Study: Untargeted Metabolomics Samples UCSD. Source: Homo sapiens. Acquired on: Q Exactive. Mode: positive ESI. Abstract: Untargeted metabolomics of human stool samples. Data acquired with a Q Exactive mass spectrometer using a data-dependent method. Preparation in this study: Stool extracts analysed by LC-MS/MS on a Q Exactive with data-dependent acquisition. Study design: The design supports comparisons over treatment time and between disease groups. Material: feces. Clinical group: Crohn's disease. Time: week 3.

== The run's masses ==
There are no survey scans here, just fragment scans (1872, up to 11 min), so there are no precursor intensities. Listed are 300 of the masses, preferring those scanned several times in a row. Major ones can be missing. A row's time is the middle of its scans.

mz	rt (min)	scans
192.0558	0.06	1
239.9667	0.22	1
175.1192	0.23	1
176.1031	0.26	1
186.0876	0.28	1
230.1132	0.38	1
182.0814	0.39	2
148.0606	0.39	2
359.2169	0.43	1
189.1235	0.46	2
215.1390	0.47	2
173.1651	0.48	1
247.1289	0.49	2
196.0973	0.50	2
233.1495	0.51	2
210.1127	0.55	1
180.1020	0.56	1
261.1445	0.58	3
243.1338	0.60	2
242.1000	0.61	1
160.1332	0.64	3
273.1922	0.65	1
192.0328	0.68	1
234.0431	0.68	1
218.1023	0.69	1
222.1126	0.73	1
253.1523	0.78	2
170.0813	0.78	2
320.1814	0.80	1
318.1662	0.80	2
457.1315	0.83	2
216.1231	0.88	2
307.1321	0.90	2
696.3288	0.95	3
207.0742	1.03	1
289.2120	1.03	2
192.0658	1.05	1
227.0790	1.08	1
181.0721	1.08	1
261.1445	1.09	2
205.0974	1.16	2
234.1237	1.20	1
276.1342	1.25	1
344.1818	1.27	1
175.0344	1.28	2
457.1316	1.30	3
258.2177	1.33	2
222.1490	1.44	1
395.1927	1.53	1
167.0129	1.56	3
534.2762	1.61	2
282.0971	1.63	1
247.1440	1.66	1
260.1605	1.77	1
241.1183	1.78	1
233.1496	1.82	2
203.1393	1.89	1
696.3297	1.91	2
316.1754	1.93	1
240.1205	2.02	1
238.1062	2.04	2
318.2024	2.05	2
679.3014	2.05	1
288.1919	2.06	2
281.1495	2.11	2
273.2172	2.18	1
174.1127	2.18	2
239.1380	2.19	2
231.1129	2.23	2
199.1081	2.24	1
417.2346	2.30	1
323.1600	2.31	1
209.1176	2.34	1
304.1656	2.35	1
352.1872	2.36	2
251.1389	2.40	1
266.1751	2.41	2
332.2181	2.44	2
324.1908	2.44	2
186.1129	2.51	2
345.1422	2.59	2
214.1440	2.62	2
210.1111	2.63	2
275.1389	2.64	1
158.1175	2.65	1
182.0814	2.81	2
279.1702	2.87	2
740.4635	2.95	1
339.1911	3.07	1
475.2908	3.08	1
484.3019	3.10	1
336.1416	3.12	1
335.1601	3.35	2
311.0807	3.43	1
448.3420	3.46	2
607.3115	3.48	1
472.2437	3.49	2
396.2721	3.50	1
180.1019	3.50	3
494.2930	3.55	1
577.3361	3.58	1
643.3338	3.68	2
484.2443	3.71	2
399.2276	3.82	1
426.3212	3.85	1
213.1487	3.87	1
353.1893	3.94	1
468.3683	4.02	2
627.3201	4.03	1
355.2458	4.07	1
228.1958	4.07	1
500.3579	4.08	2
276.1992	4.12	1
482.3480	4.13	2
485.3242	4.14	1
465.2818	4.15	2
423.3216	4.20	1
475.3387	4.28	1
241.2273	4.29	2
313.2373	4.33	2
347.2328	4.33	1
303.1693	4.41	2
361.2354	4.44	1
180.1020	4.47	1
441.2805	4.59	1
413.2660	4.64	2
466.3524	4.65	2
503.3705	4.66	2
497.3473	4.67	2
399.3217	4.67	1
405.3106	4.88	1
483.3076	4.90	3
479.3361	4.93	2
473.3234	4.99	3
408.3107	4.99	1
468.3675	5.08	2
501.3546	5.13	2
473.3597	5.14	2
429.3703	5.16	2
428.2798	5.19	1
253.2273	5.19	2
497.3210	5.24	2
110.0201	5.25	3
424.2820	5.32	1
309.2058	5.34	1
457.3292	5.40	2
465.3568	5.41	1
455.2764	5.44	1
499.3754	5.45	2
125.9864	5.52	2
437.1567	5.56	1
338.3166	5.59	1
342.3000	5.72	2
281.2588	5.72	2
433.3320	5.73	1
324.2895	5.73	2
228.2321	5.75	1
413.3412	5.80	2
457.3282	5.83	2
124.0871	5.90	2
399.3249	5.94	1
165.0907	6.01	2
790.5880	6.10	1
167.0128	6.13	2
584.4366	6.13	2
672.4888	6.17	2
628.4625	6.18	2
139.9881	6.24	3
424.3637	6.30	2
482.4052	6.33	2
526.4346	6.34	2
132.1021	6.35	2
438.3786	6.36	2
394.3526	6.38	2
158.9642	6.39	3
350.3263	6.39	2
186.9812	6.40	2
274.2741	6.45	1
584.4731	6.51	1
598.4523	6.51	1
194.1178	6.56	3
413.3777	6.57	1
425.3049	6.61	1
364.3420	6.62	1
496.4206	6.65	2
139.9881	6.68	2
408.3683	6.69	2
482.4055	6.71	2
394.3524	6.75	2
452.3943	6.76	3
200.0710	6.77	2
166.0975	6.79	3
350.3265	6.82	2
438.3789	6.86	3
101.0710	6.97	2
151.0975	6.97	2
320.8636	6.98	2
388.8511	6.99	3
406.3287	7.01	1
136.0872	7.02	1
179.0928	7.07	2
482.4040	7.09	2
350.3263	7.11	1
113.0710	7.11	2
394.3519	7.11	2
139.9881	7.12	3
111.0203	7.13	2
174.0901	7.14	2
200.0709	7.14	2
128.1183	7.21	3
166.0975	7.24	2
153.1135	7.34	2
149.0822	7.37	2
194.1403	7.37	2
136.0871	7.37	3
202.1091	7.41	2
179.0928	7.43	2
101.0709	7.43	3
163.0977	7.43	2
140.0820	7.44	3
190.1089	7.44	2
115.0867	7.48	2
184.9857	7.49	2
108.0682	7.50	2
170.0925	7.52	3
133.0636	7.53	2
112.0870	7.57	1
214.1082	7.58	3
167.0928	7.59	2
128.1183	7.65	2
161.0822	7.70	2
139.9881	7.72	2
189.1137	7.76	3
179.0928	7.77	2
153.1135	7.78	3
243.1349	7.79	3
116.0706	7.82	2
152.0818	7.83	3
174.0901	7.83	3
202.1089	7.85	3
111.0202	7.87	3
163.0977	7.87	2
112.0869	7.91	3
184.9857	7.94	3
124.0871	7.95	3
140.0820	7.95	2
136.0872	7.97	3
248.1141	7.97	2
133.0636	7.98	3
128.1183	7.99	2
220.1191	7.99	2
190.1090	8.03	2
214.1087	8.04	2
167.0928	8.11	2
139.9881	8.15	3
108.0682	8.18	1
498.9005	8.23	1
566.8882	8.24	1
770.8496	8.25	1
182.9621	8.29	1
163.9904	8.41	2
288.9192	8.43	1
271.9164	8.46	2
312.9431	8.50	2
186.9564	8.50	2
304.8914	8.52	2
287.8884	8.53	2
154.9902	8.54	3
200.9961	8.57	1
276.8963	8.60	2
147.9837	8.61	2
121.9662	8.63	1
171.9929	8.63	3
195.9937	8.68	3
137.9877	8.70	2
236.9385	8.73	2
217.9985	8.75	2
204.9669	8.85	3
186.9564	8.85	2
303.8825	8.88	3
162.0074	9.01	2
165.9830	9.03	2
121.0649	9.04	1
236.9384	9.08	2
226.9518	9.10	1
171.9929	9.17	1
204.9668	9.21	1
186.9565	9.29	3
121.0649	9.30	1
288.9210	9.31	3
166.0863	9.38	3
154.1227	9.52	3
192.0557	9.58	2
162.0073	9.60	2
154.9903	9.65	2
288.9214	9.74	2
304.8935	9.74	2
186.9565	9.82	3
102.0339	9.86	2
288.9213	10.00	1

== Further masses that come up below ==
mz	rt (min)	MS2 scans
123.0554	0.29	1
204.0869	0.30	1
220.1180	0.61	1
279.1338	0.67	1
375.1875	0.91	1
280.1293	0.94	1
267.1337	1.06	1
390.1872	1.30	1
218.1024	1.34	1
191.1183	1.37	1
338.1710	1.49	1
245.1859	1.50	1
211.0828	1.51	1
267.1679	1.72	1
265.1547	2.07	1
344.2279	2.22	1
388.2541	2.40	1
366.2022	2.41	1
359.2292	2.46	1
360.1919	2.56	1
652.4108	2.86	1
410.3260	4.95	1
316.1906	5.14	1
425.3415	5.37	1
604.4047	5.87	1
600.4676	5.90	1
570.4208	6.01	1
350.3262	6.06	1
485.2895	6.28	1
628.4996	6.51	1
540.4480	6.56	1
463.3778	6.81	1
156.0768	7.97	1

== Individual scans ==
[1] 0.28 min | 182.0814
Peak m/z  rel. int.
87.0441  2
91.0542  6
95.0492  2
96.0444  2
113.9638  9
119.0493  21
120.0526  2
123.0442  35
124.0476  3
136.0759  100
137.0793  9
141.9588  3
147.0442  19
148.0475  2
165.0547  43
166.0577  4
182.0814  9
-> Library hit: Tyrosine; C9H11NO3; [M+H]+; C(c1ccc(O)cc1)C(N)C(=O)O.
Peaks: 91.0542 = C7H7+; 95.0492 = C6H7O+; 119.0493 = C8H7O+; 123.0442 = C7H7O2+; 136.0759 = C8H10NO+; 147.0442 = C9H7O2+; 165.0547 = C9H9O3+; 182.0814 = C9H12NO3+ precursor

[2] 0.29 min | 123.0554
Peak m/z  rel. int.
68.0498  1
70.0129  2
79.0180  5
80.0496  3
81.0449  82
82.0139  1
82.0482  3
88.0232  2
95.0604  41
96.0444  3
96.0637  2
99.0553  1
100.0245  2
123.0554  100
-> Likely imidazole propionate, O=C(O)CCc1c[nH]cn1 (C6H8N2O2, [M+H-H2O]+). Estimated probability 0.80.
Peaks: 79.0180 = C5H3O+; 80.0496 = C5H6N+; 81.0449 = C4H5N2+; 95.0604 = C5H7N2+; 123.0554 = C6H7N2O+ precursor
Chance of each structure for C6H8N2O2 [M+H-H2O]+: imidazole propionate, O=C(O)CCc1c[nH]cn1 (0.80); not listed (0.20)

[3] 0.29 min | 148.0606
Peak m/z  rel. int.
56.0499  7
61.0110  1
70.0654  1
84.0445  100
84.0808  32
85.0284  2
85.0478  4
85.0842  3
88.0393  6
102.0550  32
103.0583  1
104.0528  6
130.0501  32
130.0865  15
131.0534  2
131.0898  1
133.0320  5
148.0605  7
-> Level 3: C5H9NO4 | [M+H]+ | glutamic acid or isomer | O=C(O)C(N)CCC(=O)O.
Peaks: 56.0499 = C3H6N+; 84.0445 = C4H6NO+; 85.0284 = C4H5O2+; 102.0550 = C4H8NO2+; 130.0501 = C5H8NO3+; 148.0605 = C5H10NO4+ precursor

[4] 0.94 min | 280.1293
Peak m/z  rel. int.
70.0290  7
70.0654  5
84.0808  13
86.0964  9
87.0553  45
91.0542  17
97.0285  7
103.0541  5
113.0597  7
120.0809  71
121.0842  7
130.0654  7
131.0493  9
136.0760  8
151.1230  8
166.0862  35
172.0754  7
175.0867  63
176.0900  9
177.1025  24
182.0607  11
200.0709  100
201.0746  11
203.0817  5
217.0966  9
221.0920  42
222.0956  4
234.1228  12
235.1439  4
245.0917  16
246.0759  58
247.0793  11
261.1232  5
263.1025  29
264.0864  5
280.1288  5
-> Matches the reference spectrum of asparaginyl-phenylalanine. Formula C13H17N3O4, ion [M+H]+, structure NC(=O)CC(N)C(=O)NC(Cc1ccccc1)C(=O)O. No standard was run, so an isomer is possible.
Peaks: 70.0290 = C3H4NO+; 70.0654 = C4H8N+; 84.0808 = C5H10N+; 86.0964 = C5H12N+; 87.0553 = C3H7N2O+; 91.0542 = C7H7+ benzyl/tropylium; 103.0541 = C8H7+; 120.0809 = C8H10N+ phenylalanine immonium; 130.0654 = C9H8N+; 131.0493 = C9H7O+; 166.0862 = C9H12NO2+; 172.0754 = C11H10NO+; 175.0867 = C10H11N2O+; 177.1025 = C10H13N2O+; 182.0607 = C12H8NO+; 200.0709 = C12H10NO2+; 203.0817 = C11H11N2O2+; 217.0966 = C12H13N2O2+; 221.0920 = C11H13N2O3+; 245.0917 = C13H13N2O3+; 263.1025 = C13H15N2O4+; 280.1288 = C13H18N3O4+ precursor

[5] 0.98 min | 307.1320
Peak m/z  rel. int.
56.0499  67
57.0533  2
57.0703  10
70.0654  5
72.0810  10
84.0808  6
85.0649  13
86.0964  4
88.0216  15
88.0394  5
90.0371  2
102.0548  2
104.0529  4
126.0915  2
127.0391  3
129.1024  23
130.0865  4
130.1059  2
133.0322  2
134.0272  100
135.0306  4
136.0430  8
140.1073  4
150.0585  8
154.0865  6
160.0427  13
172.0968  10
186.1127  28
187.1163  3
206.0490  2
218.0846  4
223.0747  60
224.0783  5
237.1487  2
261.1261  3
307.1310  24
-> C12H22N2O5S, [M+H]+: C(CCC)C(=O)NC(CCSCC(N)C(=O)O)C(=O)O or an isomer (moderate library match).
Peaks: 56.0499 = C3H6N+; 57.0703 = C4H9+; 70.0654 = C4H8N+; 72.0810 = C4H10N+; 84.0808 = C5H10N+; 85.0649 = C5H9O+; 86.0964 = C5H12N+; 88.0216 = C3H6NS+; 88.0394 = C3H6NO2+; 104.0529 = C4H10NS+; 127.0391 = C6H7O3+; 129.1024 = C6H13N2O+; 130.0865 = C6H12NO2+; 134.0272 = C4H8NO2S+; 136.0430 = C4H10NO2S+; 150.0585 = C5H12NO2S+; 154.0865 = C8H12NO2+; 160.0427 = C6H10NO2S+; 172.0968 = C8H14NO3+; 186.1127 = C9H16NO3+; 223.0747 = C7H15N2O4S+; 307.1310 = C12H23N2O5S+ precursor

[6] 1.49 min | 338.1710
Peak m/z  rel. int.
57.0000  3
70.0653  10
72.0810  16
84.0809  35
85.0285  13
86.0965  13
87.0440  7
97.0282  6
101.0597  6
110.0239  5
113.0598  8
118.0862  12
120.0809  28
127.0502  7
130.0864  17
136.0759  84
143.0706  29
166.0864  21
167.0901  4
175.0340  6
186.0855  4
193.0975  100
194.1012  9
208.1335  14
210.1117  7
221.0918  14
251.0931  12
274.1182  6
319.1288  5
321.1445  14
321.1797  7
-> [M+H]+ of C16H23N3O5; a weak lead is Gly-Tyr-Val, CC(C)C(NC(=O)C(Cc1ccc(O)cc1)NC(=O)CN)C(=O)O or something close to it. Estimated probability 0.52.
Peaks: 70.0653 = C4H8N+; 72.0810 = C4H10N+; 84.0809 = C5H10N+; 85.0285 = C4H5O2+; 86.0965 = C5H12N+; 87.0440 = C4H7O2+; 97.0282 = C5H5O2+; 101.0597 = C5H9O2+; 110.0239 = C5H4NO2+; 113.0598 = C6H9O2+; 118.0862 = C5H12NO2+; 120.0809 = C8H10N+; 127.0502 = C5H7N2O2+; 130.0864 = C6H12NO2+; 136.0759 = C8H10NO+; 143.0706 = C7H11O3+; 166.0864 = C9H12NO2+; 193.0975 = C10H13N2O2+; 208.1335 = C12H18NO2+; 210.1117 = C11H16NO3+; 221.0918 = C11H13N2O3+; 274.1182 = C14H16N3O3+; 321.1445 = C16H21N2O5+
Chance of each structure for C16H23N3O5 [M+H]+: Gly-Tyr-Val, CC(C)C(NC(=O)C(Cc1ccc(O)cc1)NC(=O)CN)C(=O)O (0.43); Tyr-Gly-Val, CC(C)C(NC(=O)CNC(=O)C(N)Cc1ccc(O)cc1)C(=O)O (0.03); not listed (0.54)

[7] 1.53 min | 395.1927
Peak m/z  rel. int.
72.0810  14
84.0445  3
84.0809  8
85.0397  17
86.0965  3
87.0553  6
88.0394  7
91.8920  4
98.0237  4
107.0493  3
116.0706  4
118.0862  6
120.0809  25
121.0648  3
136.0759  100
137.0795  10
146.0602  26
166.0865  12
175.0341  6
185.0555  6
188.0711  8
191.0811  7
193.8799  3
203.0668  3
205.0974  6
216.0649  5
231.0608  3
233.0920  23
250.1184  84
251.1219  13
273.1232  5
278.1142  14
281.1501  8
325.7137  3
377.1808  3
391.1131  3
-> [M+H]+ of C18H26N4O6; a weak lead is Asn-Tyr-Val, CC(C)C(NC(=O)C(Cc1ccc(O)cc1)NC(=O)C(N)CC(N)=O)C(=O)O or something close to it. Estimated probability 0.62.
Peaks: 72.0810 = C4H10N+; 84.0809 = C5H10N+; 85.0397 = C3H5N2O+; 87.0553 = C3H7N2O+; 88.0394 = C3H6NO2+; 118.0862 = C5H12NO2+; 120.0809 = C8H10N+; 136.0759 = C8H10NO+; 146.0602 = C9H8NO+; 166.0865 = C9H12NO2+; 175.0341 = C5H7N2O5+; 185.0555 = C7H9N2O4+; 188.0711 = C11H10NO2+; 191.0811 = C10H11N2O2+; 205.0974 = C11H13N2O2+; 216.0649 = C12H10NO3+; 233.0920 = C12H13N2O3+; 250.1184 = C12H16N3O3+; 273.1232 = C15H17N2O3+; 278.1142 = C13H16N3O4+; 281.1501 = C14H21N2O4+

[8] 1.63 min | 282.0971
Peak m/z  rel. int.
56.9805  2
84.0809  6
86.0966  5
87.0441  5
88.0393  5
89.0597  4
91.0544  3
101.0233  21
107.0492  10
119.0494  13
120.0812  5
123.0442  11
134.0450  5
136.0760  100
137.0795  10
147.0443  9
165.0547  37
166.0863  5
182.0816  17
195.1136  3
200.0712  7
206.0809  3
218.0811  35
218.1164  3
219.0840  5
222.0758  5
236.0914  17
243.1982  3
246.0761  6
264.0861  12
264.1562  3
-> Likely O=C(O)CCC(=O)NC(Cc1ccc(O)cc1)C(=O)O (C13H15NO6, [M+H]+). Estimated probability 0.73.
Peaks: 84.0809 = C5H10N+; 86.0966 = C5H12N+; 87.0441 = C4H7O2+; 88.0393 = C3H6NO2+; 101.0233 = C4H5O3+; 107.0492 = C7H7O+ hydroxybenzyl; 119.0494 = C8H7O+; 120.0812 = C8H10N+ phenylalanine immonium; 123.0442 = C7H7O2+; 134.0450 = C4H8NO4+; 136.0760 = C8H10NO+ tyrosine immonium; 147.0443 = C9H7O2+; 165.0547 = C9H9O3+; 166.0863 = C9H12NO2+; 182.0816 = C9H12NO3+; 200.0712 = C12H10NO2+; 218.0811 = C12H12NO3+; 222.0758 = C11H12NO4+; 236.0914 = C12H14NO4+; 246.0761 = C13H12NO4+; 264.0861 = C13H14NO5+
Chance of each structure for C13H15NO6 [M+H]+: O=C(O)CCC(=O)NC(Cc1ccc(O)cc1)C(=O)O (0.73); not listed (0.27)

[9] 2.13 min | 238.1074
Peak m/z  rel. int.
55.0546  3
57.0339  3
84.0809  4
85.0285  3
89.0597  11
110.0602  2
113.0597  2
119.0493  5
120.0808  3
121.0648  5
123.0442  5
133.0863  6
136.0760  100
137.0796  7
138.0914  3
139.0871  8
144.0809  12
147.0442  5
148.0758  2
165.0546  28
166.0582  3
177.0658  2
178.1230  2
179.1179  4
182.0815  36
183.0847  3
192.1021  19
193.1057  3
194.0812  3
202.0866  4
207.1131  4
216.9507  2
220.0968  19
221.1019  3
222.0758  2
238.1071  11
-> Level 3: C12H15NO4 | [M+H]+ | CCC(=O)NC(Cc1ccc(O)cc1)C(=O)O or isomer.
Peaks: 57.0339 = C3H5O+; 89.0597 = C4H9O2+; 119.0493 = C8H7O+; 121.0648 = C8H9O+; 123.0442 = C7H7O2+; 133.0863 = C6H13O3+; 136.0760 = C8H10NO+; 147.0442 = C9H7O2+; 165.0546 = C9H9O3+; 182.0815 = C9H12NO3+; 192.1021 = C11H14NO2+; 220.0968 = C12H14NO3+; 238.1071 = C12H16NO4+ precursor

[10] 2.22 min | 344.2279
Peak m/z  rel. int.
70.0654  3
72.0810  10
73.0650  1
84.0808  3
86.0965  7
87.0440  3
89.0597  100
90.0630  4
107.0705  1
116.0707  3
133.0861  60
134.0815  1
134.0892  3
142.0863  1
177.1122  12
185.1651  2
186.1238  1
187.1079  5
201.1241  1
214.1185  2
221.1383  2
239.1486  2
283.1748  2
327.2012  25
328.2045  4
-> Best structure, with high confidence: heptaethylene glycol, OCCOCCOCCOCCOCCOCCOCCO (C14H30O8, [M+NH4]+). Estimated probability 0.95.
Peaks: 89.0597 = C4H9O2+; 133.0861 = C6H13O3+; 177.1122 = C8H17O4+; 327.2012 = C14H31O8+
Chance of each structure for C14H30O8 [M+NH4]+: heptaethylene glycol, OCCOCCOCCOCCOCCOCCOCCO (0.95); not listed (0.05)

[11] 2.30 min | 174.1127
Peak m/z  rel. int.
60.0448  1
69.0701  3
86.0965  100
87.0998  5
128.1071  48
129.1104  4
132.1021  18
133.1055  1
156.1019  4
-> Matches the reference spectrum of N-acetyl-l-leucine. Formula C8H15NO3, ion [M+H]+, structure CC(=O)NC(CC(C)C)C(=O)O. Alternative with the same formula: N-Acetyl-D-allo-isoleucine (CCC(C)C(NC(C)=O)C(=O)O).
Peaks: 86.0965 = C5H12N+; 128.1071 = C7H14NO+; 132.1021 = C6H14NO2+; 156.1019 = C8H14NO2+

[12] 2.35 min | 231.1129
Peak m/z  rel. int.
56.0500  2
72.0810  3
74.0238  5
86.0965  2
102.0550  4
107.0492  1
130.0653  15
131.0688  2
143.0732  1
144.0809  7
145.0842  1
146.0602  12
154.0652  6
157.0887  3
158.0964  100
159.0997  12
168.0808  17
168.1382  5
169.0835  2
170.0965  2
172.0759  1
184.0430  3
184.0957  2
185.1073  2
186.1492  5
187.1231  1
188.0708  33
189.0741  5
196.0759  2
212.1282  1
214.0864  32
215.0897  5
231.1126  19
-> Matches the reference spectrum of Tetrahydroharman-3-carboxylic acid. Formula C13H14N2O2, ion [M+H]+, structure CC1NC(C(=O)O)Cc2c1[nH]c1ccccc21. A positional isomer or stereoisomer could give the same spectrum.
Peaks: 56.0500 = C3H6N+; 74.0238 = C2H4NO2+; 102.0550 = C4H8NO2+; 130.0653 = C9H8N+ indolylmethyl (quinolinium); 144.0809 = C10H10N+; 146.0602 = C9H8NO+; 154.0652 = C11H8N+; 158.0964 = C11H12N+; 168.0808 = C12H10N+; 170.0965 = C12H12N+; 172.0759 = C11H10NO+; 185.1073 = C12H13N2+; 187.1231 = C12H15N2+; 188.0708 = C11H10NO2+; 196.0759 = C13H10NO+; 214.0864 = C13H12NO2+; 231.1126 = C13H15N2O2+ precursor

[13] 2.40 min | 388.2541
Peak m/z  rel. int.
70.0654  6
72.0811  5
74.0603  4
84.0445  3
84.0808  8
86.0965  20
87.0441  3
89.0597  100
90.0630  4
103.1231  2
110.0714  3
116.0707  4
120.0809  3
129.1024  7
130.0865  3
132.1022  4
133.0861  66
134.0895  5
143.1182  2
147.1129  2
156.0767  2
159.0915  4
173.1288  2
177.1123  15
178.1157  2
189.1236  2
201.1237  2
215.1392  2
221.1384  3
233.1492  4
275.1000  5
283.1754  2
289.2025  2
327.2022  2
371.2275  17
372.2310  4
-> Likely Octaethylene glycol, OCCOCCOCCOCCOCCOCCOCCOCCO (C16H34O9, [M+NH4]+). Estimated probability 0.87.
Peaks: 89.0597 = C4H9O2+; 133.0861 = C6H13O3+; 177.1123 = C8H17O4+; 371.2275 = C16H35O9+
Chance of each structure for C16H34O9 [M+NH4]+: Octaethylene glycol, OCCOCCOCCOCCOCCOCCOCCOCCO (0.87); not listed (0.13)

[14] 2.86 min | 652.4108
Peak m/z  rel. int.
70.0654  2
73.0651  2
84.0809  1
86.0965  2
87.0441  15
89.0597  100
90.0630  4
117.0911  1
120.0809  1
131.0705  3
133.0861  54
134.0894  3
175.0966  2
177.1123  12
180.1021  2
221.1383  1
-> Tentative: HO-PEG14-OH (C28H58O15, [M+NH4]+), OCCOCCOCCOCCOCCOCCOCCOCCOCCOCCOCCOCCOCCOCCO, or a close isomer.
Peaks: 73.0651 = C4H9O+; 87.0441 = C4H7O2+; 89.0597 = C4H9O2+; 117.0911 = C6H13O2+; 131.0705 = C6H11O3+; 133.0861 = C6H13O3+; 175.0966 = C8H15O4+; 177.1123 = C8H17O4+; 221.1383 = C10H21O5+

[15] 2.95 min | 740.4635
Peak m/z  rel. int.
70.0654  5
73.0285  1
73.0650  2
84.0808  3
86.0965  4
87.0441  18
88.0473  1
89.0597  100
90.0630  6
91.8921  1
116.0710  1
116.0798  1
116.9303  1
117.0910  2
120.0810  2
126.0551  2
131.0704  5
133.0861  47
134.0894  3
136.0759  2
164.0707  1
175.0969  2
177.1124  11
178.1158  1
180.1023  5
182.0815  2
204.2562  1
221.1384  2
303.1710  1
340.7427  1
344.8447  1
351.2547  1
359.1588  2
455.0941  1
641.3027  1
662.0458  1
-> Likely HO-PEG16-OH, OCCOCCOCCOCCOCCOCCOCCOCCOCCOCCOCCOCCOCCOCCOCCOCCO (C32H66O17, [M+NH4]+). Estimated probability 0.82.
Peaks: 87.0441 = C4H7O2+; 89.0597 = C4H9O2+; 131.0704 = C6H11O3+; 133.0861 = C6H13O3+; 177.1124 = C8H17O4+; 180.1023 = C10H14NO2+
Chance of each structure for C32H66O17 [M+NH4]+: HO-PEG16-OH, OCCOCCOCCOCCOCCOCCOCCOCCOCCOCCOCCOCCOCCOCCOCCOCCO (0.82); not listed (0.18)

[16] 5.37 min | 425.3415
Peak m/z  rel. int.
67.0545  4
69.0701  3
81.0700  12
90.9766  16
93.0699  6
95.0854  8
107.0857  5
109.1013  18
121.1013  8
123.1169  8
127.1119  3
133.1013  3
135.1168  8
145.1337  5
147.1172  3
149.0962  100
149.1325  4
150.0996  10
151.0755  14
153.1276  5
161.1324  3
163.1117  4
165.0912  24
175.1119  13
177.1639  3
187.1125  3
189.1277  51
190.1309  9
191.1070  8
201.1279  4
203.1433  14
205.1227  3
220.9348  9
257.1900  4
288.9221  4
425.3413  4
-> [M+H]+ of C29H44O2; a weak lead is alpha-Tocotrienol, CC(C)=CCCC(C)=CCCC(C)=CCCC1(C)CCc2c(C)c(O)c(C)c(C)c2O1 or something close to it. Estimated probability 0.51.
Peaks: 67.0545 = C5H7+; 81.0700 = C6H9+; 93.0699 = C7H9+; 95.0854 = C7H11+; 107.0857 = C8H11+; 109.1013 = C8H13+; 121.1013 = C9H13+; 123.1169 = C9H15+; 135.1168 = C10H15+; 149.0962 = C10H13O+; 151.0755 = C9H11O2+; 153.1276 = C10H17O+; 163.1117 = C11H15O+; 165.0912 = C10H13O2+; 175.1119 = C12H15O+; 189.1277 = C13H17O+; 191.1070 = C12H15O2+; 201.1279 = C14H17O+; 203.1433 = C14H19O+; 257.1900 = C18H25O+; 425.3413 = C29H45O2+ precursor
Chance of each structure for C29H44O2 [M+H]+: alpha-Tocotrienol, CC(C)=CCCC(C)=CCCC(C)=CCCC1(C)CCc2c(C)c(O)c(C)c(C)c2O1 (0.42); CC(=CCCC(C)=CCCC(C)=CCCC1(C)CCc2c(C)cc(C)c(C)c2O1)CO (in silico) (0.10); not listed (0.48)

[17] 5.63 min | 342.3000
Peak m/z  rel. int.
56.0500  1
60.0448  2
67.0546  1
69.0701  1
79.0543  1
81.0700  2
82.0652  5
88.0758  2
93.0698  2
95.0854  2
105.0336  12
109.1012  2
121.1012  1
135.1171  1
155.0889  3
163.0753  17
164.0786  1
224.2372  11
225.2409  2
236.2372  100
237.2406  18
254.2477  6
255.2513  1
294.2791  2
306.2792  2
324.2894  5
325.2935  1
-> Likely the lipid Cer 20:1;O2 (C20H39NO3, [M+H]+). Estimated probability 0.77.
Peaks: 82.0652 = C5H8N+; 105.0336 = C7H5O+; 224.2372 = C15H30N+; 236.2372 = C16H30N+; 254.2477 = C16H32NO+; 324.2894 = C20H38NO2+

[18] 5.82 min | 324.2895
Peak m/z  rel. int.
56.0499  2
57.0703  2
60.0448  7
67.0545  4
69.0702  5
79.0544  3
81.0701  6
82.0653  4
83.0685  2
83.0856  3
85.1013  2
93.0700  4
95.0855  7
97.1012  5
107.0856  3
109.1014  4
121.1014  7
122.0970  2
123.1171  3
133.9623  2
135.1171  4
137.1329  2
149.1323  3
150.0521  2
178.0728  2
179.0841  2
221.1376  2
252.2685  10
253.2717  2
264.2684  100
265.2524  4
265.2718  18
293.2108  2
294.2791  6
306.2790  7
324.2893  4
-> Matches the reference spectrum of Cer 18:1;O2/2:0: C20H39NO3, ion [M+H-H2O]+.
Peaks: 56.0499 = C3H6N+; 57.0703 = C4H9+; 60.0448 = C2H6NO+; 67.0545 = C5H7+; 69.0702 = C5H9+; 79.0544 = C6H7+; 81.0701 = C6H9+; 83.0856 = C6H11+; 85.1013 = C6H13+; 93.0700 = C7H9+; 95.0855 = C7H11+; 97.1012 = C7H13+; 107.0856 = C8H11+; 109.1014 = C8H13+; 121.1014 = C9H13+; 123.1171 = C9H15+; 135.1171 = C10H15+; 137.1329 = C10H17+; 149.1323 = C11H17+; 252.2685 = C17H34N+; 264.2684 = C18H34N+; 265.2524 = C18H33O+; 294.2791 = C19H36NO+; 306.2790 = C20H36NO+; 324.2893 = C20H38NO2+ precursor

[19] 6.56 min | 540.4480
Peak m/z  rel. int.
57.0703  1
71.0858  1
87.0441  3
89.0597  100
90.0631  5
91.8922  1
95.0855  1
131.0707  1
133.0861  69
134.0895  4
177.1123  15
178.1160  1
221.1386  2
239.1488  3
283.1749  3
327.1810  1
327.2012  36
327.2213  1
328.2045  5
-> [M+NH4]+ of C28H58O8; a weak lead is CCCCCCCCCCCCCCOCCOCCOCCOCCOCCOCCOCCO or something close to it. Estimated probability 0.60.
Peaks: 327.2012 = C14H31O8+

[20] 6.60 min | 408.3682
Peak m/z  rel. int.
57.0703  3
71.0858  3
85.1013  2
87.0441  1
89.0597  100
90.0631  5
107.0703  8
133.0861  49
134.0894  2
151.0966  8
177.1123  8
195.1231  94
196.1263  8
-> [M+NH4]+ of C22H46O5; a weak lead is 2-[2-[2-(2-tetradecoxyethoxy)ethoxy]ethoxy]ethanol, CCCCCCCCCCCCCCOCCOCCOCCOCCO or something close to it. Estimated probability 0.64. Class: Organooxygen compounds.
Peaks: 107.0703 = C4H11O3+; 151.0966 = C6H15O4+; 195.1231 = C8H19O5+

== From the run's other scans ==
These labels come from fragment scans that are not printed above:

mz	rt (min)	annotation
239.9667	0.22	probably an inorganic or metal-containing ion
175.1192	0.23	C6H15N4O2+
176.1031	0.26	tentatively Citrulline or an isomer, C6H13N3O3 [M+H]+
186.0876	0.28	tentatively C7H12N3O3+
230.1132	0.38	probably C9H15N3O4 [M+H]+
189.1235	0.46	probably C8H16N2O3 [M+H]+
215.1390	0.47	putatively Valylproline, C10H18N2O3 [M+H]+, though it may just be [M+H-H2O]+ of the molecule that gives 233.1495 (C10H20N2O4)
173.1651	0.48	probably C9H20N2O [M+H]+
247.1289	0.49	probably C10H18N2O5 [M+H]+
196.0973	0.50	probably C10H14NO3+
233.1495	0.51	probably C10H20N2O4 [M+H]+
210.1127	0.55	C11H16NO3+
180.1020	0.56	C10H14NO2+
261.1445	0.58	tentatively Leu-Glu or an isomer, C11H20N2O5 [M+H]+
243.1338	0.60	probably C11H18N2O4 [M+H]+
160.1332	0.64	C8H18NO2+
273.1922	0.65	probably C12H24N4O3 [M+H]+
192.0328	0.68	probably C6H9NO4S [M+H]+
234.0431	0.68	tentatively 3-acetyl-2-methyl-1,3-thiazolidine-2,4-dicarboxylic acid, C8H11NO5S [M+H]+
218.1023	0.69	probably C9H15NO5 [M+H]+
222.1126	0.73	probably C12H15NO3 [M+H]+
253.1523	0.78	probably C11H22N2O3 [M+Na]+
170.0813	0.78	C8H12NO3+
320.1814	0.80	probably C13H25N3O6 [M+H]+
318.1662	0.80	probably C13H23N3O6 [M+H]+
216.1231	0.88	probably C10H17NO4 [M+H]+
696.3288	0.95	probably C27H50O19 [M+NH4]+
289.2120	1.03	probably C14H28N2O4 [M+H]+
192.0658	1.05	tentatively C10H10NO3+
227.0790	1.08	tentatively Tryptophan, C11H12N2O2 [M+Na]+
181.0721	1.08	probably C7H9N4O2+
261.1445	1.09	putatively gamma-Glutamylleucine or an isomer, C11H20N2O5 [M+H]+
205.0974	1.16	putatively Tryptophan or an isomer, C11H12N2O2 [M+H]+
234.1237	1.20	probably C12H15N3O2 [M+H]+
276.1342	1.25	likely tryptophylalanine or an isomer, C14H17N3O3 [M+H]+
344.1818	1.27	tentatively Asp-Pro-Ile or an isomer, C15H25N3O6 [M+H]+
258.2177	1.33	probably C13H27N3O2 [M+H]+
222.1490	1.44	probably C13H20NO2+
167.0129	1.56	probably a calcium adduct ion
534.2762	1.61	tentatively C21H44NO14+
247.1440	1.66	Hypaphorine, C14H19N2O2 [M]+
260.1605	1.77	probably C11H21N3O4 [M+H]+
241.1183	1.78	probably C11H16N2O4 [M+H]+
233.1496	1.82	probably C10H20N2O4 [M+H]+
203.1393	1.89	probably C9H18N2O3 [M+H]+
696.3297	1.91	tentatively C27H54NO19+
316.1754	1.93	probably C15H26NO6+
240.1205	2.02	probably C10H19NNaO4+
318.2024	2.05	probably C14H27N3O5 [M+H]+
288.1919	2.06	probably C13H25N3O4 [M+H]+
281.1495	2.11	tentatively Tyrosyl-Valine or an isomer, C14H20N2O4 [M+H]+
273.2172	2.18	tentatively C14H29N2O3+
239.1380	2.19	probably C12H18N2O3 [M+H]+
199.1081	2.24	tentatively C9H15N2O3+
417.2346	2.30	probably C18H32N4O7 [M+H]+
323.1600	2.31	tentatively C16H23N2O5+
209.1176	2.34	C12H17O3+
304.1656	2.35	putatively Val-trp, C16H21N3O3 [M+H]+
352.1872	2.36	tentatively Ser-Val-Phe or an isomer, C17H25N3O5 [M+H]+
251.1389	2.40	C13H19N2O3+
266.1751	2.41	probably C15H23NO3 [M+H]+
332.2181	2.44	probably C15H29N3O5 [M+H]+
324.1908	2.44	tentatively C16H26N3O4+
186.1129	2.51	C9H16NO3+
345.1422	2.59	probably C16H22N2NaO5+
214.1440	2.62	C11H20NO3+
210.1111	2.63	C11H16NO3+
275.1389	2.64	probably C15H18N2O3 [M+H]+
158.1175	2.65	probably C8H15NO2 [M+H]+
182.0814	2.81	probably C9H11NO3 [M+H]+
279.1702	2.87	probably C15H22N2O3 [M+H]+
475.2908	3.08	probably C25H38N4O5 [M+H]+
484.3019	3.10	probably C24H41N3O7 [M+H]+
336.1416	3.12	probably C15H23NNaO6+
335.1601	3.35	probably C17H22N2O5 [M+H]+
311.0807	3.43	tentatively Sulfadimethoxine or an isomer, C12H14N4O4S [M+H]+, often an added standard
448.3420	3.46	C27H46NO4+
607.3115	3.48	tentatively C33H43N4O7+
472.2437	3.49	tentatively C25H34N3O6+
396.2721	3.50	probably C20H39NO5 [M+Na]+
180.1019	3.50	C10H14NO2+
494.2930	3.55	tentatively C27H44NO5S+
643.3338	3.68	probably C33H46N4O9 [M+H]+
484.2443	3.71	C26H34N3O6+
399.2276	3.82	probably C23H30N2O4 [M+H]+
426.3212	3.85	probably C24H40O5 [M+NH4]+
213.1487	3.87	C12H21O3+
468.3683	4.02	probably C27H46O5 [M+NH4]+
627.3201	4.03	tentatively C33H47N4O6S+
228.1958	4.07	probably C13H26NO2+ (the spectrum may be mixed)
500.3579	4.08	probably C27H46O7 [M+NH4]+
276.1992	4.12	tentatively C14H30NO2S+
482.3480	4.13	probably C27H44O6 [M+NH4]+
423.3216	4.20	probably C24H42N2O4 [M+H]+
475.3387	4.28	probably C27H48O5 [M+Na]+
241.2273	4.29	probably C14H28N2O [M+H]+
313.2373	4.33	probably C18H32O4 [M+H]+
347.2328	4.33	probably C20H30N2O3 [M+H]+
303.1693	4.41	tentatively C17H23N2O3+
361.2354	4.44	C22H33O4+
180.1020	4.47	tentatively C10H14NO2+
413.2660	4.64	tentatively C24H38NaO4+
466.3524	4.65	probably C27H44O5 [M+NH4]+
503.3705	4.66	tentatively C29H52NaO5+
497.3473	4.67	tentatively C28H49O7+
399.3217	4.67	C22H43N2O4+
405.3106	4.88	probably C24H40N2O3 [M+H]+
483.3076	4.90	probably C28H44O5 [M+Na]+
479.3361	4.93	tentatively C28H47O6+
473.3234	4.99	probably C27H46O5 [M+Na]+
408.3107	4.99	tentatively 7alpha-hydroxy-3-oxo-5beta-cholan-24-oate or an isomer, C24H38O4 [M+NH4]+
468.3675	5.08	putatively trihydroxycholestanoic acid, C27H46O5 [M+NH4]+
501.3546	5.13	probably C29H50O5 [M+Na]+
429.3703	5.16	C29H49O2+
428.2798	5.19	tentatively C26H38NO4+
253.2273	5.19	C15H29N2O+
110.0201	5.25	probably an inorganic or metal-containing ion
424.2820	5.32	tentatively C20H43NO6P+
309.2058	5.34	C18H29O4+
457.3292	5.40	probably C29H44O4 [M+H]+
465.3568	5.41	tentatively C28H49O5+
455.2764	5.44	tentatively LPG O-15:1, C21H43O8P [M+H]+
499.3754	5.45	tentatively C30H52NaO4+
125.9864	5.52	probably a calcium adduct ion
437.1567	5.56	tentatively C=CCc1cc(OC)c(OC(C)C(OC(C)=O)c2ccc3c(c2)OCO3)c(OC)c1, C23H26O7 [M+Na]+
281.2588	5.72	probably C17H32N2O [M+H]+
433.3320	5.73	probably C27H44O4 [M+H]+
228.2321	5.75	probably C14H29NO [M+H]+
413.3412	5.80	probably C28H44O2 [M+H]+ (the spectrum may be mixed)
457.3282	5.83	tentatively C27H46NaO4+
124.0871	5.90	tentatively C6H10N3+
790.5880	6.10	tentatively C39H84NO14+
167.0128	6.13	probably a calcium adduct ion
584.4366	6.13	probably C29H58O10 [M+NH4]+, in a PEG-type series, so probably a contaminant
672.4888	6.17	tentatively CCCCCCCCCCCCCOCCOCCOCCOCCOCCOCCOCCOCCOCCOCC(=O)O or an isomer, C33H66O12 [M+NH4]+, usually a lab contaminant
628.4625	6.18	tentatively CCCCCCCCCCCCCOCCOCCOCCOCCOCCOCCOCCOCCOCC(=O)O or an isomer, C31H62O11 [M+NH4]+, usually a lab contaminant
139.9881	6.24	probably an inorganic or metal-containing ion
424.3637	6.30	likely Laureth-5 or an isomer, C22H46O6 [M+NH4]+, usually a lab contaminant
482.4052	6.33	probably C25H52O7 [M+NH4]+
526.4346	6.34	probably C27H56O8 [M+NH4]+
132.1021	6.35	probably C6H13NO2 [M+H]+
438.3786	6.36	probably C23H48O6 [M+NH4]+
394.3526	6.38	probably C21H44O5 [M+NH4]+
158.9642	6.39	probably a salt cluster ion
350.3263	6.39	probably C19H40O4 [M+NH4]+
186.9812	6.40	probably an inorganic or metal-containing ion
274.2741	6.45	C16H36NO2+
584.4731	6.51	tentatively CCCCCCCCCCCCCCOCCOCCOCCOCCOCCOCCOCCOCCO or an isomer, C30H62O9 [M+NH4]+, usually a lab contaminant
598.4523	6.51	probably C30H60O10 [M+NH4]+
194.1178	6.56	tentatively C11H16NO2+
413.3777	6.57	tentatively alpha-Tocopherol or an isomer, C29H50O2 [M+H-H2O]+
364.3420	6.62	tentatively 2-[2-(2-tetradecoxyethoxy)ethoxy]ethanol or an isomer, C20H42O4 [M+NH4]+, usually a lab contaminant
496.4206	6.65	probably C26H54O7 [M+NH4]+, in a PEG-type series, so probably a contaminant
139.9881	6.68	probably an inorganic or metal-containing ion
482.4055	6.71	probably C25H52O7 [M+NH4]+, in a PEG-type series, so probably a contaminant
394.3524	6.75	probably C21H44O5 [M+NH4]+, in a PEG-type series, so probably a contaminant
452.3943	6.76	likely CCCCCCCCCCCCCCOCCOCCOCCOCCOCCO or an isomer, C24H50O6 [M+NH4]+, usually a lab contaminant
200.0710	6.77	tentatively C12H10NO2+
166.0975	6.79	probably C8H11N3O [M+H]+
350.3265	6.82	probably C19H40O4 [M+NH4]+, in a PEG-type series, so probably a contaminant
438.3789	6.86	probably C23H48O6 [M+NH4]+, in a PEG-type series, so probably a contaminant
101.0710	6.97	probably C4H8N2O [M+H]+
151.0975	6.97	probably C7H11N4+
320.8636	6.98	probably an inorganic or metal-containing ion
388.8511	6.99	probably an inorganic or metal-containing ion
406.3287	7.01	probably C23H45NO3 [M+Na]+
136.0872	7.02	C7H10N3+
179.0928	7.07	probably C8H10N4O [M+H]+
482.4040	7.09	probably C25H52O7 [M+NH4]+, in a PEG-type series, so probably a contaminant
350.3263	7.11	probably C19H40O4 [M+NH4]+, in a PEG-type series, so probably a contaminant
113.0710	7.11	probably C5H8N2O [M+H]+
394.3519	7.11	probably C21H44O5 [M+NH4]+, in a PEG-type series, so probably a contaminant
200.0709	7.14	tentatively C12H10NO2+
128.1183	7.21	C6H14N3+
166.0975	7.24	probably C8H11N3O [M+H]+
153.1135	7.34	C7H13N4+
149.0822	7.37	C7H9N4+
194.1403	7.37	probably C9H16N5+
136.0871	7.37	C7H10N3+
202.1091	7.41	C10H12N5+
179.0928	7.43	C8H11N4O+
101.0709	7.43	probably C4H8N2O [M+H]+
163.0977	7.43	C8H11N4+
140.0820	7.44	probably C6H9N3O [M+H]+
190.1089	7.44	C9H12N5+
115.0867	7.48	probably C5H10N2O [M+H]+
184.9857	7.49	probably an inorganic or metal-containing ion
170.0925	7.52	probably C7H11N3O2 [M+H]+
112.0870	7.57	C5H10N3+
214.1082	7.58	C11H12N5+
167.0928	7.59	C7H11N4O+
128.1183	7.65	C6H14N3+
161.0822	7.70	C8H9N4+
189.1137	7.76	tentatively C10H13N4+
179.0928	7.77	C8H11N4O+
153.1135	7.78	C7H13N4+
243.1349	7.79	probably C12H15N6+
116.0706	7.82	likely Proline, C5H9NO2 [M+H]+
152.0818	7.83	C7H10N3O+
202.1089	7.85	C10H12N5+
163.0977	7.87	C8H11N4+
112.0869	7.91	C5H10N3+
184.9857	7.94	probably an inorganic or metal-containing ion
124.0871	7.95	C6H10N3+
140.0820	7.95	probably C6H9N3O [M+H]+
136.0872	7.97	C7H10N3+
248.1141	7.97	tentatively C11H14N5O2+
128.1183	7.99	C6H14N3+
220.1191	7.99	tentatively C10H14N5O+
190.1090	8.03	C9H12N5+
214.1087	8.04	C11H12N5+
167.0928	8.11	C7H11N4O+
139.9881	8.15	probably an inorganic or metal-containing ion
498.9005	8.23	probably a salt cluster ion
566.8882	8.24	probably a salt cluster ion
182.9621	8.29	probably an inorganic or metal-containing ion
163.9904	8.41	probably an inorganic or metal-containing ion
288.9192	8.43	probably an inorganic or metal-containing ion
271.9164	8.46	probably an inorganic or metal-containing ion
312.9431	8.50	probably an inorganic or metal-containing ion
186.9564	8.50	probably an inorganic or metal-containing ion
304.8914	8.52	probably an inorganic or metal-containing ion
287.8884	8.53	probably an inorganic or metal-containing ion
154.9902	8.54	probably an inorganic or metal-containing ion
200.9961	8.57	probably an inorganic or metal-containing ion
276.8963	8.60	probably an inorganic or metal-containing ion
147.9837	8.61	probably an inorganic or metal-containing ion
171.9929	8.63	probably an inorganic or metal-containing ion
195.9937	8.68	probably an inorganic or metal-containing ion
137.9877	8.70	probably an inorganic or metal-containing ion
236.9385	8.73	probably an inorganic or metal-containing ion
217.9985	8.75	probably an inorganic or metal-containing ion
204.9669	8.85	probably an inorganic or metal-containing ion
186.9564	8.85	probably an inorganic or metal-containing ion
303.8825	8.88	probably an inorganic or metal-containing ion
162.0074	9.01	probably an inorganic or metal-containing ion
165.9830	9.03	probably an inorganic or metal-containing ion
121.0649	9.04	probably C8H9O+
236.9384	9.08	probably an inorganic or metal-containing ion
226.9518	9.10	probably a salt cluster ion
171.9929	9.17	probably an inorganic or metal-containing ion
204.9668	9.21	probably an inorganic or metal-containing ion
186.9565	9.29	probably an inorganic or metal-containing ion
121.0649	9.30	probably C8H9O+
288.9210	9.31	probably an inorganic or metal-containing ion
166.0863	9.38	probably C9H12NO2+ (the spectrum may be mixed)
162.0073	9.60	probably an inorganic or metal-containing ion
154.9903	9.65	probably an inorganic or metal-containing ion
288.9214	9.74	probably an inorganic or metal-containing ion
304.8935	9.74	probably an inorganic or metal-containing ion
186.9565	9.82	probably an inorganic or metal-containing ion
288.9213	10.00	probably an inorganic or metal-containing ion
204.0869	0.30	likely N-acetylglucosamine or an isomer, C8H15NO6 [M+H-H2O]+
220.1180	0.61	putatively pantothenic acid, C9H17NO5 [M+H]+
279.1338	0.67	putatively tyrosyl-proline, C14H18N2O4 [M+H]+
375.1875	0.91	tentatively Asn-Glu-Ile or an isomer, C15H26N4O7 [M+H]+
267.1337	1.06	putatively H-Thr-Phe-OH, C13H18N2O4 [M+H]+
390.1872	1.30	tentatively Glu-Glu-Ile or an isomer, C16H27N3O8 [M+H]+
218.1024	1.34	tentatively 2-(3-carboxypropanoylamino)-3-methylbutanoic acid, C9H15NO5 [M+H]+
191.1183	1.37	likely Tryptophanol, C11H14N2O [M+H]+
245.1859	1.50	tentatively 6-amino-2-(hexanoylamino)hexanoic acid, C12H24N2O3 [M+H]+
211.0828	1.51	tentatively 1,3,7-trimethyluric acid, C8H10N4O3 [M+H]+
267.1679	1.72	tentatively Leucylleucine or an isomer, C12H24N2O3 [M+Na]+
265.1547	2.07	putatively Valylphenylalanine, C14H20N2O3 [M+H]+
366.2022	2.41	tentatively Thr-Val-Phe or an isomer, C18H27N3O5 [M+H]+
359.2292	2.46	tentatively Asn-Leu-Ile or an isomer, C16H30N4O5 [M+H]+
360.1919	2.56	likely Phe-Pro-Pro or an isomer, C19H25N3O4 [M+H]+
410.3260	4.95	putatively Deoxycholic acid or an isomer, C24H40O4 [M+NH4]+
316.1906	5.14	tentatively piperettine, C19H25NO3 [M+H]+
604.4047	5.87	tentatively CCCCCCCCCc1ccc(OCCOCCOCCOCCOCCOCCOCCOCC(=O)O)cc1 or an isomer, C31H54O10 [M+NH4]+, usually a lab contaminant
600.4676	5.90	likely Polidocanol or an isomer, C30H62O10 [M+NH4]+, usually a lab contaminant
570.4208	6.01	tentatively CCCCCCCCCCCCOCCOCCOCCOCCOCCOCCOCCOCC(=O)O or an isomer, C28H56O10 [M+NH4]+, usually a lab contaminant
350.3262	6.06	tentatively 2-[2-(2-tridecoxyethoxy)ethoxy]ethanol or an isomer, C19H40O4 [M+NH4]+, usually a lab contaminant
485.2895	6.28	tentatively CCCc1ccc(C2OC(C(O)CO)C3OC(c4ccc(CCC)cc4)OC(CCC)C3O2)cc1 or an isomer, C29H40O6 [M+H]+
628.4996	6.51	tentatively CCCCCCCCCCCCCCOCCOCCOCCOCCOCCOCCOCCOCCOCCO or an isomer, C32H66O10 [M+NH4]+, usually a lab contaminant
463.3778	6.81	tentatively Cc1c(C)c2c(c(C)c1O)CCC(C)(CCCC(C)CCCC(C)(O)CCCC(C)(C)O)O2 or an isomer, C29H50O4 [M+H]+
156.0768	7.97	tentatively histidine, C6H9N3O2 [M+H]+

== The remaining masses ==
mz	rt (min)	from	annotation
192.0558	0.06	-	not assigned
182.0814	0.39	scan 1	putatively Tyrosine, C9H11NO3 [M+H]+
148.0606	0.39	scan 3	tentatively glutamic acid or an isomer, C5H9NO4 [M+H]+
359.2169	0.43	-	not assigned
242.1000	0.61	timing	probably [M+Na]+ of the molecule that gives 220.1180 (putatively pantothenic acid)
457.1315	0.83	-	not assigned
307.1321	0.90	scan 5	tentatively CCCCC(=O)NC(CCSCC(N)C(=O)O)C(=O)O or an isomer, C12H22N2O5S [M+H]+
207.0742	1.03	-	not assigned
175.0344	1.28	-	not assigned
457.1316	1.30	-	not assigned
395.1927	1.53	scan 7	tentatively Asn-Tyr-Val or an isomer, C18H26N4O6 [M+H]+
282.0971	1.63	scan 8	likely O=C(O)CCC(=O)NC(Cc1ccc(O)cc1)C(=O)O, C13H15NO6 [M+H]+
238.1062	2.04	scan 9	tentatively CCC(=O)NC(Cc1ccc(O)cc1)C(=O)O or an isomer, C12H15NO4 [M+H]+
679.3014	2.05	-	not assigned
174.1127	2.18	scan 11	putatively N-acetyl-l-leucine or an isomer, C8H15NO3 [M+H]+
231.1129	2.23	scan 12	putatively Tetrahydroharman-3-carboxylic acid, C13H14N2O2 [M+H]+
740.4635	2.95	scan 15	likely HO-PEG16-OH, C32H66O17 [M+NH4]+, usually a lab contaminant
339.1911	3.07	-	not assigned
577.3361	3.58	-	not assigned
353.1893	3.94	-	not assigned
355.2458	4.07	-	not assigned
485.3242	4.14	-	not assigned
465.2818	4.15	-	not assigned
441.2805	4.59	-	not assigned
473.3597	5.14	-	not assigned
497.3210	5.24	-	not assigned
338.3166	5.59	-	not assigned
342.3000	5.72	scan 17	likely Cer 20:1;O2, C20H39NO3 [M+H]+
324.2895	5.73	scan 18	putatively Cer 18:1;O2/2:0, C20H39NO3 [M+H-H2O]+
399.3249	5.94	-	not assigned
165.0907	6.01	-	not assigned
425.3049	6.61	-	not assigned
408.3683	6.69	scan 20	tentatively 2-[2-[2-(2-tetradecoxyethoxy)ethoxy]ethoxy]ethanol or an isomer, C22H46O5 [M+NH4]+, usually a lab contaminant
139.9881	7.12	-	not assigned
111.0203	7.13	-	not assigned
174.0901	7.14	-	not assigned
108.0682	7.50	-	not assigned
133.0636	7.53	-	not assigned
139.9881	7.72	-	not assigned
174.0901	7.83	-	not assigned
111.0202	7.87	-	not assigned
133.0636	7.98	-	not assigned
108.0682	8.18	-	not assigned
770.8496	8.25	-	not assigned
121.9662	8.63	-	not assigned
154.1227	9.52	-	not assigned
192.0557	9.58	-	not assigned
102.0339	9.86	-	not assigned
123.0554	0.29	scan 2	likely imidazole propionate, C6H8N2O2 [M+H-H2O]+
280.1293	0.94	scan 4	putatively asparaginyl-phenylalanine, C13H17N3O4 [M+H]+
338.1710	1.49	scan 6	tentatively Gly-Tyr-Val or an isomer, C16H23N3O5 [M+H]+
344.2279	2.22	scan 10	heptaethylene glycol, C14H30O8 [M+NH4]+, usually a lab contaminant
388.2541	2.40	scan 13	likely Octaethylene glycol, C16H34O9 [M+NH4]+, usually a lab contaminant
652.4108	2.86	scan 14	tentatively HO-PEG14-OH or an isomer, C28H58O15 [M+NH4]+, usually a lab contaminant
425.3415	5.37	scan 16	tentatively alpha-Tocotrienol or an isomer, C29H44O2 [M+H]+
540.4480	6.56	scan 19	tentatively CCCCCCCCCCCCCCOCCOCCOCCOCCOCCOCCOCCO or an isomer, C28H58O8 [M+NH4]+, usually a lab contaminant

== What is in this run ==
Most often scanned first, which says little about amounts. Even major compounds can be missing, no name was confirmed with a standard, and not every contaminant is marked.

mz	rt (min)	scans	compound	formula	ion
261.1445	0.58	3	tentatively Leu-Glu or an isomer	C11H20N2O5	[M+H]+
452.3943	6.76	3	likely CCCCCCCCCCCCCCOCCOCCOCCOCCOCCO or an isomer, usually a lab contaminant	C24H50O6	[M+NH4]+
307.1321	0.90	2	tentatively CCCCC(=O)NC(CCSCC(N)C(=O)O)C(=O)O or an isomer	C12H22N2O5S	[M+H]+
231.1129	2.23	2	putatively Tetrahydroharman-3-carboxylic acid	C13H14N2O2	[M+H]+
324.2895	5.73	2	putatively Cer 18:1;O2/2:0	C20H39NO3	[M+H-H2O]+
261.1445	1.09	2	putatively gamma-Glutamylleucine or an isomer	C11H20N2O5	[M+H]+
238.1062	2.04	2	tentatively CCC(=O)NC(Cc1ccc(O)cc1)C(=O)O or an isomer	C12H15NO4	[M+H]+
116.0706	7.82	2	likely Proline	C5H9NO2	[M+H]+
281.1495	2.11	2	tentatively Tyrosyl-Valine or an isomer	C14H20N2O4	[M+H]+
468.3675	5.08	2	putatively trihydroxycholestanoic acid	C27H46O5	[M+NH4]+
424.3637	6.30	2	likely Laureth-5 or an isomer, usually a lab contaminant	C22H46O6	[M+NH4]+
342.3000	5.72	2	likely Cer 20:1;O2	C20H39NO3	[M+H]+
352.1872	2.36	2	tentatively Ser-Val-Phe or an isomer	C17H25N3O5	[M+H]+
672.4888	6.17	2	tentatively CCCCCCCCCCCCCOCCOCCOCCOCCOCCOCCOCCOCCOCCOCC(=O)O or an isomer, usually a lab contaminant	C33H66O12	[M+NH4]+
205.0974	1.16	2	putatively Tryptophan or an isomer	C11H12N2O2	[M+H]+
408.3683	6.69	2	tentatively 2-[2-[2-(2-tetradecoxyethoxy)ethoxy]ethoxy]ethanol or an isomer, usually a lab contaminant	C22H46O5	[M+NH4]+
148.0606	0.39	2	tentatively glutamic acid or an isomer	C5H9NO4	[M+H]+
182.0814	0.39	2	putatively Tyrosine	C9H11NO3	[M+H]+
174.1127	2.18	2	putatively N-acetyl-l-leucine or an isomer	C8H15NO3	[M+H]+
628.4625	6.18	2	tentatively CCCCCCCCCCCCCOCCOCCOCCOCCOCCOCCOCCOCCOCC(=O)O or an isomer, usually a lab contaminant	C31H62O11	[M+NH4]+
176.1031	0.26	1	tentatively Citrulline or an isomer	C6H13N3O3	[M+H]+
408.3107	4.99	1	tentatively 7alpha-hydroxy-3-oxo-5beta-cholan-24-oate or an isomer	C24H38O4	[M+NH4]+
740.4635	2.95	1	likely HO-PEG16-OH, usually a lab contaminant	C32H66O17	[M+NH4]+
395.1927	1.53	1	tentatively Asn-Tyr-Val or an isomer	C18H26N4O6	[M+H]+
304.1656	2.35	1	putatively Val-trp	C16H21N3O3	[M+H]+
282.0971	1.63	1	likely O=C(O)CCC(=O)NC(Cc1ccc(O)cc1)C(=O)O	C13H15NO6	[M+H]+
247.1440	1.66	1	Hypaphorine	C14H19N2O2	[M]+
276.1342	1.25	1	likely tryptophylalanine or an isomer	C14H17N3O3	[M+H]+
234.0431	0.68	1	tentatively 3-acetyl-2-methyl-1,3-thiazolidine-2,4-dicarboxylic acid	C8H11NO5S	[M+H]+
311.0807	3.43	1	tentatively Sulfadimethoxine or an isomer, often an added standard	C12H14N4O4S	[M+H]+
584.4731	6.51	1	tentatively CCCCCCCCCCCCCCOCCOCCOCCOCCOCCOCCOCCOCCO or an isomer, usually a lab contaminant	C30H62O9	[M+NH4]+
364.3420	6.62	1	tentatively 2-[2-(2-tetradecoxyethoxy)ethoxy]ethanol or an isomer, usually a lab contaminant	C20H42O4	[M+NH4]+
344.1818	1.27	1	tentatively Asp-Pro-Ile or an isomer	C15H25N3O6	[M+H]+
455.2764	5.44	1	tentatively LPG O-15:1	C21H43O8P	[M+H]+
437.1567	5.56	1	tentatively C=CCc1cc(OC)c(OC(C)C(OC(C)=O)c2ccc3c(c2)OCO3)c(OC)c1	C23H26O7	[M+Na]+
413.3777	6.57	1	tentatively alpha-Tocopherol or an isomer	C29H50O2	[M+H-H2O]+
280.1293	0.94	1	putatively asparaginyl-phenylalanine	C13H17N3O4	[M+H]+
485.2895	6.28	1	tentatively CCCc1ccc(C2OC(C(O)CO)C3OC(c4ccc(CCC)cc4)OC(CCC)C3O2)cc1 or an isomer	C29H40O6	[M+H]+
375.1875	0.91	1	tentatively Asn-Glu-Ile or an isomer	C15H26N4O7	[M+H]+
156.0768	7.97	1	tentatively histidine	C6H9N3O2	[M+H]+
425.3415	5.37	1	tentatively alpha-Tocotrienol or an isomer	C29H44O2	[M+H]+
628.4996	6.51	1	tentatively CCCCCCCCCCCCCCOCCOCCOCCOCCOCCOCCOCCOCCOCCO or an isomer, usually a lab contaminant	C32H66O10	[M+NH4]+
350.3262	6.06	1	tentatively 2-[2-(2-tridecoxyethoxy)ethoxy]ethanol or an isomer, usually a lab contaminant	C19H40O4	[M+NH4]+
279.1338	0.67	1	putatively tyrosyl-proline	C14H18N2O4	[M+H]+
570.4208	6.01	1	tentatively CCCCCCCCCCCCOCCOCCOCCOCCOCCOCCOCCOCC(=O)O or an isomer, usually a lab contaminant	C28H56O10	[M+NH4]+
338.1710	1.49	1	tentatively Gly-Tyr-Val or an isomer	C16H23N3O5	[M+H]+
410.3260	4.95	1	putatively Deoxycholic acid or an isomer	C24H40O4	[M+NH4]+
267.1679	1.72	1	tentatively Leucylleucine or an isomer	C12H24N2O3	[M+Na]+
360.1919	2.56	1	likely Phe-Pro-Pro or an isomer	C19H25N3O4	[M+H]+
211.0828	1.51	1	tentatively 1,3,7-trimethyluric acid	C8H10N4O3	[M+H]+
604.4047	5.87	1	tentatively CCCCCCCCCc1ccc(OCCOCCOCCOCCOCCOCCOCCOCC(=O)O)cc1 or an isomer, usually a lab contaminant	C31H54O10	[M+NH4]+
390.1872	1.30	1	tentatively Glu-Glu-Ile or an isomer	C16H27N3O8	[M+H]+
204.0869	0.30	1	likely N-acetylglucosamine or an isomer	C8H15NO6	[M+H-H2O]+
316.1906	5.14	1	tentatively piperettine	C19H25NO3	[M+H]+
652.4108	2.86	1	tentatively HO-PEG14-OH or an isomer, usually a lab contaminant	C28H58O15	[M+NH4]+
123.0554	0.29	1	likely imidazole propionate	C6H8N2O2	[M+H-H2O]+
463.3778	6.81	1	tentatively Cc1c(C)c2c(c(C)c1O)CCC(C)(CCCC(C)CCCC(C)(O)CCCC(C)(C)O)O2 or an isomer	C29H50O4	[M+H]+
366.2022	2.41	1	tentatively Thr-Val-Phe or an isomer	C18H27N3O5	[M+H]+
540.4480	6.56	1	tentatively CCCCCCCCCCCCCCOCCOCCOCCOCCOCCOCCOCCO or an isomer, usually a lab contaminant	C28H58O8	[M+NH4]+
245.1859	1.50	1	tentatively 6-amino-2-(hexanoylamino)hexanoic acid	C12H24N2O3	[M+H]+
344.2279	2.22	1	heptaethylene glycol, usually a lab contaminant	C14H30O8	[M+NH4]+
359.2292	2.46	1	tentatively Asn-Leu-Ile or an isomer	C16H30N4O5	[M+H]+
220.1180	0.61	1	putatively pantothenic acid	C9H17NO5	[M+H]+
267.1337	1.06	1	putatively H-Thr-Phe-OH	C13H18N2O4	[M+H]+
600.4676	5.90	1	likely Polidocanol or an isomer, usually a lab contaminant	C30H62O10	[M+NH4]+
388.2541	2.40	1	likely Octaethylene glycol, usually a lab contaminant	C16H34O9	[M+NH4]+
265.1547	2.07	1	putatively Valylphenylalanine	C14H20N2O3	[M+H]+
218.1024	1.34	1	tentatively 2-(3-carboxypropanoylamino)-3-methylbutanoic acid	C9H15NO5	[M+H]+
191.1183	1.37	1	likely Tryptophanol	C11H14N2O	[M+H]+